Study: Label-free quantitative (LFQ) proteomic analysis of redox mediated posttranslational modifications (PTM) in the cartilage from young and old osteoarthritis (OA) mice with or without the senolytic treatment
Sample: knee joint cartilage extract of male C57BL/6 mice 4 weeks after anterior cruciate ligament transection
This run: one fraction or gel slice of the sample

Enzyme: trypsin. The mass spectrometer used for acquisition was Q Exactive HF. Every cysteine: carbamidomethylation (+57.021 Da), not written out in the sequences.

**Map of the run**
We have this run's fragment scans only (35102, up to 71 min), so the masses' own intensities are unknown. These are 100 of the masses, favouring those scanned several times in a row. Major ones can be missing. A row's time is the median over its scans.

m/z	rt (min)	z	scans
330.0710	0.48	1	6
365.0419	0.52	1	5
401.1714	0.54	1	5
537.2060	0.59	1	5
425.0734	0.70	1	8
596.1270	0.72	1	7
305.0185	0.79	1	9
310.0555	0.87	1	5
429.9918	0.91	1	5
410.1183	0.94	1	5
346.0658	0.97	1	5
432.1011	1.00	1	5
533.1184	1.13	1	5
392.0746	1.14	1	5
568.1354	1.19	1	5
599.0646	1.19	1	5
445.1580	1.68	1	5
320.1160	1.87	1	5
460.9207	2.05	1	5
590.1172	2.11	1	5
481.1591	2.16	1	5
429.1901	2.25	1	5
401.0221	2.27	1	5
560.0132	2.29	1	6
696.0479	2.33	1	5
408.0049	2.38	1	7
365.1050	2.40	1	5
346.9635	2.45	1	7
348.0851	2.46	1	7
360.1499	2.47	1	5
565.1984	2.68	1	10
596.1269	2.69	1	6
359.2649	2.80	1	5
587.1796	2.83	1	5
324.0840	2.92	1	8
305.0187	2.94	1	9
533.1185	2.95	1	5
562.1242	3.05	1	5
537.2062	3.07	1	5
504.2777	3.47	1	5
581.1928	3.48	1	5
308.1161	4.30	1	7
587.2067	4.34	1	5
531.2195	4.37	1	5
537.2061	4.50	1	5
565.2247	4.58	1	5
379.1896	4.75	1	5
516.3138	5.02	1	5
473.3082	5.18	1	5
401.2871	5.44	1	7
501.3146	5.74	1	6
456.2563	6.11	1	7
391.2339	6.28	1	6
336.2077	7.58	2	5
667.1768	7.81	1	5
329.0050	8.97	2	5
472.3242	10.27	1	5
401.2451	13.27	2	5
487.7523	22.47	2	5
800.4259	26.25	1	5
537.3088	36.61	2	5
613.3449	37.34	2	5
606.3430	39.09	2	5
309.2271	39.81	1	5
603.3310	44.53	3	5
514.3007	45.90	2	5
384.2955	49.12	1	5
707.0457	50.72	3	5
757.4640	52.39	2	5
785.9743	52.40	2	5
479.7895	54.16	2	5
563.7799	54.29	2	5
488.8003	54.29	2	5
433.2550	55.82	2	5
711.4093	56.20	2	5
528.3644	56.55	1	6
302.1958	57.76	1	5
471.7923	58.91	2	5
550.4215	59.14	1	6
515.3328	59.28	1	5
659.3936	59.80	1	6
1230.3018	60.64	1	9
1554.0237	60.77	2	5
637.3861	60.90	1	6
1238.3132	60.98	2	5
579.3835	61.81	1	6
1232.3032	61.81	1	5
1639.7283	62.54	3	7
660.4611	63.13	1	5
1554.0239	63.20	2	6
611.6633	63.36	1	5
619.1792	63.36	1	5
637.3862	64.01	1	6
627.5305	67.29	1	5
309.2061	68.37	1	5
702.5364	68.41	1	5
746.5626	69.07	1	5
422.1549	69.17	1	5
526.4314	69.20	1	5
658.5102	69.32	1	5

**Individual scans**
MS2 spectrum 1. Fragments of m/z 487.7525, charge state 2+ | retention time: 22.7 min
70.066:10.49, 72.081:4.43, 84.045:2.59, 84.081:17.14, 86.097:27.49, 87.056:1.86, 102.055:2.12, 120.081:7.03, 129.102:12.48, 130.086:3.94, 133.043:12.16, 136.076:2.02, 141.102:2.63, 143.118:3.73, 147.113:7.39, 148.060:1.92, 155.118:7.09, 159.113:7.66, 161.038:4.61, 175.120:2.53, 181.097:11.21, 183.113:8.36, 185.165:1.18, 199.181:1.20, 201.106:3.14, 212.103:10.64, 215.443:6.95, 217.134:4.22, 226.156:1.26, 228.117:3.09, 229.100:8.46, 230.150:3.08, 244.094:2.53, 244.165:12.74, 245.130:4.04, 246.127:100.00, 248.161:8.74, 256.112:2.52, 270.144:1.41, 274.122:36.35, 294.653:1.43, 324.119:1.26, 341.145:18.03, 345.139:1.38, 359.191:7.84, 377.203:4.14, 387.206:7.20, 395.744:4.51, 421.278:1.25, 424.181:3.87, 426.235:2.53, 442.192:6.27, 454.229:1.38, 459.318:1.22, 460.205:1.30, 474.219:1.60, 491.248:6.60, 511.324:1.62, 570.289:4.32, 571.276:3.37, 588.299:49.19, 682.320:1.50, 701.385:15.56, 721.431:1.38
Peak labels:
mz,ion
147.113,y1
248.161,y2
377.203,y3
491.248,y4
246.127,y4(2+)
588.299,y5
294.653,y5(2+)
701.385,y6
274.122,b2
387.206,b3
129.102,y1-H2O
130.086,y1-NH3
230.150,y2-H2O
359.191,y3-H2O
474.219,y4-NH3
570.289,y5-H2O
571.276,y5-NH3
256.112,b2-H2O
133.043,a1
212.103,PN internal
244.094,NE internal
341.145,PNE internal
345.139,NET internal
442.192,PNET internal
454.229,IPNE internal
70.066,immonium P
84.045,immonium E-H2O
84.081,immonium K-NH3
86.097,immonium L/I
87.056,immonium N
102.055,immonium E
Leading candidate: CIIPNETK
Match confidence: low, 50%
Close rivals: CLIPNETK (low, 50%)
Mass alone cannot separate the I and L versions.
Source protein: Myosin-4 (Myh4, Q5SX39) (or a close relative)

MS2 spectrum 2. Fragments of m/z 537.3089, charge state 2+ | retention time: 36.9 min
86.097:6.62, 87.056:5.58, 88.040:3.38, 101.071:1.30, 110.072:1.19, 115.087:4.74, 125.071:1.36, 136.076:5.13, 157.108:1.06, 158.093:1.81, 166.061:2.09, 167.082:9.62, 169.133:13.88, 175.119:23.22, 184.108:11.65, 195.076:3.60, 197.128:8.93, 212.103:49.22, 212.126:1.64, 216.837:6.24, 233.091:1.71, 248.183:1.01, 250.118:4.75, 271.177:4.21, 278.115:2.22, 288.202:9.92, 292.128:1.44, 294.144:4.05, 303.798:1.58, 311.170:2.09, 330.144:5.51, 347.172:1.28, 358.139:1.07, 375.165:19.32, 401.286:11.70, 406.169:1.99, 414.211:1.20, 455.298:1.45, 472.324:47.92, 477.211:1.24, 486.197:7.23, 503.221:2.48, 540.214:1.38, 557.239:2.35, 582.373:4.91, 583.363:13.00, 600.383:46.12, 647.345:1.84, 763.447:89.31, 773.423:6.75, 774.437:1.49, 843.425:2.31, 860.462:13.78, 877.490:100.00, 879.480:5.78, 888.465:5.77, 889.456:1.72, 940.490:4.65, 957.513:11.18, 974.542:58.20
Peak labels:
mz,ion
175.119,y1
288.202,y2
401.286,y3
472.324,y4
600.383,y5
763.447,y6
877.490,y7
974.542,y8
197.128,b2
311.170,b3
157.108,y1-H2O
158.093,y1-NH3
271.177,y2-NH3
455.298,y4-NH3
860.462,y7-NH3
957.513,y8-NH3
294.144,b3-NH3
169.133,a2
184.108,PN-CO internal
212.103,PN internal
250.118,NY-CO internal
278.115,NY internal
292.128,YQ internal
375.165,PNY internal
406.169,NYQ internal
477.211,NYQA internal
503.221,PNYQ internal
86.097,immonium L/I
87.056,immonium N
101.071,immonium Q
136.076,immonium Y
Leading candidate: VPNYQALLR
Match confidence: very high, 99%
Source protein: Collagen alpha-1(VI) chain (Col6a1, Q04857)

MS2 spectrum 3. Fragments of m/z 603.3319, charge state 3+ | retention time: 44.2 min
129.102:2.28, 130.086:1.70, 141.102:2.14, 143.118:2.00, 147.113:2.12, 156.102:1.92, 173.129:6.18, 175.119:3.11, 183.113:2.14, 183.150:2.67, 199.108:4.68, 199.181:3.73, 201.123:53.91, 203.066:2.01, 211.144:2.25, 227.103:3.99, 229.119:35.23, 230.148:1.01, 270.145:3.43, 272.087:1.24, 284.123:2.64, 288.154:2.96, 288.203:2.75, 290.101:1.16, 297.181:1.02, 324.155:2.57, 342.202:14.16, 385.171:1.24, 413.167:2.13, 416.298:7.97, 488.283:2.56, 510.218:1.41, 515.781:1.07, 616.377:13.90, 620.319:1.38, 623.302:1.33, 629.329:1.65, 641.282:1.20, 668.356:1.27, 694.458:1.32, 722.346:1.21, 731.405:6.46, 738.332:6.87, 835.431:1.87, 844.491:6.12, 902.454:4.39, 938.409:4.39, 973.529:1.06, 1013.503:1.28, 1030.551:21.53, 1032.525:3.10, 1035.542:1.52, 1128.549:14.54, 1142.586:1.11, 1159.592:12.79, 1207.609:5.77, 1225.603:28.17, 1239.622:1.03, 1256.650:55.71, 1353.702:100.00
Peak labels:
mz,ion
147.113,y1
416.298,y3
616.377,y5
731.405,y6
844.491,y7
973.529,y8
1030.551,y9
515.781,y9(2+)
1159.592,y10
1256.650,y11
1353.702,y12
229.119,b2
342.202,b3
129.102,y1-H2O
130.086,y1-NH3
1239.622,y11-NH3
620.319,y11-NH3(2+)
668.356,y12-H2O(2+)
201.123,a2
183.150,IP-CO internal
199.108,PE-CO internal
211.144,IP internal
227.103,PE internal
284.123,PEG internal
324.155,PPE internal
413.167,PEGE internal
510.218,PPEGE internal
623.302,PPEGEL internal
641.282,PEGELD internal
Leading candidate: DILIPPEGELDAELRK
Match confidence: very high, 99%
Source protein: Titin (Ttn, A2ASS6)

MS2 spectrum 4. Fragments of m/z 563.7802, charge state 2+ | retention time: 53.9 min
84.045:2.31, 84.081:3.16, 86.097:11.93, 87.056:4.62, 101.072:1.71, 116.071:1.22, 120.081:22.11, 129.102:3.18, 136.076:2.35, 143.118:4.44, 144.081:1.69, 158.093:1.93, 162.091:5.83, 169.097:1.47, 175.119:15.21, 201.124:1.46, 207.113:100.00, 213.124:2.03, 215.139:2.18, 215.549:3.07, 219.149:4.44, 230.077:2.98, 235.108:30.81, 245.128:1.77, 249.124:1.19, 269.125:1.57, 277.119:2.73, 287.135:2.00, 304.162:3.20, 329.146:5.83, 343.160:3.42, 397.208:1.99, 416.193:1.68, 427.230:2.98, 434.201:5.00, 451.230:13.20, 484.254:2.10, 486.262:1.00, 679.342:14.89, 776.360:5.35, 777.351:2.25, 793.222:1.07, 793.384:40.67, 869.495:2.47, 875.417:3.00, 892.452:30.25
Peak labels:
mz,ion
175.119,y1
304.162,y2
451.230,y3
679.342,y5
793.384,y6
892.452,y7
235.108,b2
158.093,y1-NH3
287.135,y2-NH3
434.201,y3-NH3
776.360,y6-NH3
207.113,a2
230.077,ND internal
249.124,FE-CO internal
277.119,FE internal
329.146,VND internal
343.160,NDI internal
84.045,immonium E-H2O
86.097,immonium L/I
87.056,immonium N
120.081,immonium F
Leading candidate: SFVNDIFER
Match confidence: very high, 99%
Source protein: Histone H2B type 1-C/E/G (H2bc4, Q6ZWY9) (or a close relative)

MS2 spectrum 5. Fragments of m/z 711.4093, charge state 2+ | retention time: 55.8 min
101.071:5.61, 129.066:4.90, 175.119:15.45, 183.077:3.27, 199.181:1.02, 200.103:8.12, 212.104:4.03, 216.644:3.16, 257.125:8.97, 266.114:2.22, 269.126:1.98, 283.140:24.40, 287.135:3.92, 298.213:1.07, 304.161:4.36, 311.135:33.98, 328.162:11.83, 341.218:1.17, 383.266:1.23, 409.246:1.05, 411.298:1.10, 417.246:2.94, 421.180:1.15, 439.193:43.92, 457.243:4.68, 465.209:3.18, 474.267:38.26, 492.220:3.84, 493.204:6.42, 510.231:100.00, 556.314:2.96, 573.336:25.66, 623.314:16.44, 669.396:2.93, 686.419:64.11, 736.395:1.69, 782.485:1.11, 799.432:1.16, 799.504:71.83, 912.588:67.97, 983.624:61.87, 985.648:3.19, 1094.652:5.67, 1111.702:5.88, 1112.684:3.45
Peak labels:
mz,ion
175.119,y1
304.161,y2
417.246,y3
474.267,y4
573.336,y5
686.419,y6
799.504,y7
912.588,y8
983.624,y9
183.077,b2
311.135,b4
439.193,b5
510.231,b6
623.314,b7
736.395,b8
287.135,y2-NH3
457.243,y4-NH3
556.314,y5-NH3
669.396,y6-NH3
1094.652,y10-NH3
421.180,b5-H2O
492.220,b6-H2O
493.204,b6-NH3
212.104,a3
283.140,a4
129.066,AG internal
200.103,AQ internal
257.125,GAQ internal
298.213,ALI internal
328.162,AGAQ internal
383.266,ILVG internal
411.298,ALIL internal
101.071,immonium Q
Leading candidate: (pyro)-QAGAQALILVGLER
Match confidence: very high, 99%
Source protein: Collagen alpha-3(VI) chain (Col6a3, E9PWQ3)

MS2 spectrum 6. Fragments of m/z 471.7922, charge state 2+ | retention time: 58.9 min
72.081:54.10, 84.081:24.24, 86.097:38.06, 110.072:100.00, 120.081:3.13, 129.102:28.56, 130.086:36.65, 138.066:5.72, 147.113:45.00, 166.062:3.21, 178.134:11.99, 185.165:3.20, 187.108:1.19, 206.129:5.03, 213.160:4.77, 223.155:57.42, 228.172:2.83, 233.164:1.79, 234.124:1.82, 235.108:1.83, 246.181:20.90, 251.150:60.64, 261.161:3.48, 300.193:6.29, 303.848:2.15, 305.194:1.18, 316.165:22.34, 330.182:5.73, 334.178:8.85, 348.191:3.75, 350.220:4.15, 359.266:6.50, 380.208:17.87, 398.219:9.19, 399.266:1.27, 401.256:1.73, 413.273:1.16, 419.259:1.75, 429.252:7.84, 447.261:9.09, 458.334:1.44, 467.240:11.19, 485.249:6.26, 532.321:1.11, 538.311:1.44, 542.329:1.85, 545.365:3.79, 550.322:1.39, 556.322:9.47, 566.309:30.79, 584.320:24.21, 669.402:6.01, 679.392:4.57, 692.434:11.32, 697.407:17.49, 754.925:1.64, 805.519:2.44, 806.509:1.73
Peak labels:
mz,ion
147.113,y1
246.181,y2
359.266,y3
458.334,y4
545.365,y5
692.434,y6
805.519,y7
251.150,b2
398.219,b3
485.249,b4
584.320,b5
697.407,b6
129.102,y1-H2O
130.086,y1-NH3
228.172,y2-H2O
380.208,b3-H2O
467.240,b4-H2O
234.124,b4-H2O(2+)
566.309,b5-H2O
679.392,b6-H2O
223.155,a2
556.322,a5
185.165,VL-CO internal
187.108,SV internal
213.160,VL internal
233.164,LF-CO internal
235.108,FS internal
261.161,LF internal
300.193,SVL internal
316.165,FSV-H2O internal
330.182,LFS-H2O internal
334.178,FSV internal
348.191,LFS internal
447.261,LFSV internal
72.081,immonium V
84.081,immonium K-NH3
86.097,immonium L/I
110.072,immonium H
120.081,immonium F
Leading candidate: HLFSVLVK
Match confidence: very high, 99%
Source protein: Chitinase-like protein 3 (Chil3, O35744)

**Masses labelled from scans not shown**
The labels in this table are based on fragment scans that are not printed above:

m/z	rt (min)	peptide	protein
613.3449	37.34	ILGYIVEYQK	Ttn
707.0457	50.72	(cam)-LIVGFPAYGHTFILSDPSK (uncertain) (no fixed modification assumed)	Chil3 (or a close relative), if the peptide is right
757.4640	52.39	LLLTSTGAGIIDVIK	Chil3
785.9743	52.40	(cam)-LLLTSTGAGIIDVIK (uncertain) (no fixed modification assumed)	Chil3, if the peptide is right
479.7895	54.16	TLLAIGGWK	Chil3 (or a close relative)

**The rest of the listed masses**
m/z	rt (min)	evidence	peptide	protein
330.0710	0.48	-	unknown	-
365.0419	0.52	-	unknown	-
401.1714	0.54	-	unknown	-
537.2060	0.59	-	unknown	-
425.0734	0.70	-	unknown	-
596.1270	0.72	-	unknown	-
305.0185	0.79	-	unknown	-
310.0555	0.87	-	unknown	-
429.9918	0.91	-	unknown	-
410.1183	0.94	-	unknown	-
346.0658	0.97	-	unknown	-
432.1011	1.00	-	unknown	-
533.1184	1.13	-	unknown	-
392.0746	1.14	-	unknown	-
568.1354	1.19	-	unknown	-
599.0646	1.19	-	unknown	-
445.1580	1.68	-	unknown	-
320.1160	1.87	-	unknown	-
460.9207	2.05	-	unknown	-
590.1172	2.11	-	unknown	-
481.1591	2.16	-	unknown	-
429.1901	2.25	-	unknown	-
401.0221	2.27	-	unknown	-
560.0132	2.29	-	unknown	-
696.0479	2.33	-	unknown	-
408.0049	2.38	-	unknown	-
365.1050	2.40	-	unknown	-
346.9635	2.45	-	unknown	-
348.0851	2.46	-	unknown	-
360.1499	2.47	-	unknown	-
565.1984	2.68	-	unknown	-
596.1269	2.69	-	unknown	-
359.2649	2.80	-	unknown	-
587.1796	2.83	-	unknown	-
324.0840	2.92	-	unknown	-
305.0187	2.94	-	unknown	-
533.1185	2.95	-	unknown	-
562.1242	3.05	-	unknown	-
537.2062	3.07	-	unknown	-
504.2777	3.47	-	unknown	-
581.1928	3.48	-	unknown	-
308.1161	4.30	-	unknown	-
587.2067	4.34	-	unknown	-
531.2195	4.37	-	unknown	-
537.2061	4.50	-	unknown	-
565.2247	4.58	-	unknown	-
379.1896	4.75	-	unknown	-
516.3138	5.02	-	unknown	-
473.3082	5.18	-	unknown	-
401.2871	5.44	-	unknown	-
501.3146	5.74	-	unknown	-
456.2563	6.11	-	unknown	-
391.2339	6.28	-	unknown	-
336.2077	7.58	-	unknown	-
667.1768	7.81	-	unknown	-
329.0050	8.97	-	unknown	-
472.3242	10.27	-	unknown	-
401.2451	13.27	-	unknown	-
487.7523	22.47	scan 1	CIIPNETK (I or L uncertain)	Myh4 (or a close relative)
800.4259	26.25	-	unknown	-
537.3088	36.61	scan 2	VPNYQALLR	Col6a1
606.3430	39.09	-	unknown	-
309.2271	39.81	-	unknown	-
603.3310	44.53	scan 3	DILIPPEGELDAELRK	Ttn
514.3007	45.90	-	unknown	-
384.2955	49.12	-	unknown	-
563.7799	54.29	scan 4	SFVNDIFER	H2bc4 (or a close relative)
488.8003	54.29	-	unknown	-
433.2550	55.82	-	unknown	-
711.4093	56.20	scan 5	(pyro)-QAGAQALILVGLER	Col6a3
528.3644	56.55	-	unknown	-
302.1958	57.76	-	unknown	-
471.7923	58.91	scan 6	HLFSVLVK	Chil3
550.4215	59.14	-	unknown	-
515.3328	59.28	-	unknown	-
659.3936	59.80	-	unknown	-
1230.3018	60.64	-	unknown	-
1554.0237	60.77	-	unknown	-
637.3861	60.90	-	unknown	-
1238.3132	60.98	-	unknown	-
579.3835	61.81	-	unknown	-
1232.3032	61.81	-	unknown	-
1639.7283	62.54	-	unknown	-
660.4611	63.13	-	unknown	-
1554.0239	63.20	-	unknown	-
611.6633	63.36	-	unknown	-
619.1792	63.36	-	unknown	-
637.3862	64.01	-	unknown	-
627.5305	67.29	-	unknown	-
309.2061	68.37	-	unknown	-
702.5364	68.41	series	likely an ethoxylated polymer, in a series with steps of C2H4O	-
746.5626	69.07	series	likely an ethoxylated polymer, in a series with steps of C2H4O	-
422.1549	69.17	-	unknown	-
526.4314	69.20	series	likely an ethoxylated polymer, in a series with steps of C2H4O	-
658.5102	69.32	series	likely an ethoxylated polymer, in a series with steps of C2H4O	-

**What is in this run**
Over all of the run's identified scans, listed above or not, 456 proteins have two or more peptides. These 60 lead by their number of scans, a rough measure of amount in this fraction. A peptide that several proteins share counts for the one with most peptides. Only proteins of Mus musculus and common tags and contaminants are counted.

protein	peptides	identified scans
Titin (Ttn, A2ASS6)	778	1310
Collagen alpha-3(VI) chain (Col6a3, E9PWQ3)	152	474
Myosin-4 (Myh4, Q5SX39)	152	429
Fibronectin (Fn1, P11276)	93	286
Collagen alpha-1(XII) chain (Col12a1, Q60847)	124	263
Chitinase-like protein 3 (Chil3, O35744)	29	198
Collagen alpha-1(VI) chain (Col6a1, Q04857)	41	141
Albumin (Alb, P07724)	41	135
Lactotransferrin (Ltf, P08071)	44	112
Basement membrane-specific heparan sulfate proteoglycan core protein (Hspg2, Q05793)	64	98
Serotransferrin (Tf, Q921I1)	46	93
Myosin-1 (Myh1, Q5SX40)	34	91
Histone H4 (H4c1, P62806)	14	91
Alpha-actinin-3 (Actn3, O88990)	42	89
Collagen alpha-2(VI) chain (Col6a2, Q02788)	29	89
Myosin-binding protein C, fast-type (Mybpc2, Q5XKE0)	30	71
Tenascin (Tnc, Q80YX1)	41	70
Annexin A2 (Anxa2, P07356)	29	68
Myomesin 2 (Myom2, Q14BI5)	32	65
Aggrecan core protein (Acan, Q61282)	25	60
Annexin A5 (Anxa5, P48036)	21	58
Myeloperoxidase (Mpo, P11247)	25	54
Annexin A1 (Anxa1, P10107)	25	53
Plastin-2 (Lcp1, Q61233)	26	52
Periostin (Postn, Q62009)	23	52
Protein disulfide-isomerase (P4hb, P09103)	22	49
Histone H2B type 1-C/E/G (H2bc4, Q6ZWY9) (or a close relative)	13	49
Hyaluronan and proteoglycan link protein 1 (Hapln1, Q9QUP5)	20	47
Actin, cytoplasmic 2 (Actg1, P63260) (or a close relative)	21	43
Chondroadherin (Chad, O55226)	18	43
Fibrinogen beta chain (Fgb, Q8K0E8)	17	43
Alpha-actinin-1 (Actn1, Q7TPR4)	21	42
Pyruvate kinase PKM (Pkm, P52480)	24	41
Endoplasmic reticulum chaperone BiP (Hspa5, P20029)	23	41
Fibrinogen gamma chain (Fgg, Q8VCM7)	19	41
Histone H3.2 (H3c2, P84228)	11	41
Collagen alpha-1(XIV) chain (Col14a1, Q80X19)	25	39
Tropomyosin alpha-1 chain (Tpm1, P58771)	19	37
Spectrin alpha chain, non-erythrocytic 1 (Sptan1, P16546)	28	36
Transforming growth factor-beta-induced protein ig-h3 (Tgfbi, P82198)	15	35
Immunoglobulin heavy constant mu (Ighm, P01872)	13	34
Myosin-9 (Myh9, Q8VDD5)	24	33
Myosin light chain 1/3, skeletal muscle isoform (Myl1, P05977)	12	33
Annexin A6 (Anxa6, P14824)	18	32
Complement C3 (C3, P01027)	27	31
Beta-enolase (Eno3, P21550)	15	31
Lumican (Lum, P51885)	12	31
Pregnancy zone protein (Pzp, Q61838)	22	30
Filamin-A (Flna, Q8BTM8)	21	30
Myosin-2 (Myh2, G3UW82)	16	30
Lactadherin (Mfge8, P21956)	13	30
Fibrillin-1 (Fbn1, Q61554)	23	29
Myomesin-1 (Myom1, Q62234)	23	29
L-lactate dehydrogenase A chain (Ldha, P06151)	17	29
Alpha-actinin-2 (Actn2, Q9JI91)	16	29
Hemoglobin subunit beta-1 (Hbb-b1, P02088)	11	28
Actin, alpha skeletal muscle (Acta1, P68134) (or a close relative)	9	28
Filamin-C (Flnc, Q8VHX6)	20	27
Carbonic anhydrase 2 (Ca2, P00920)	10	27
Myosin-binding protein C, slow-type (Mybpc1, A0A571BEN1)	22	25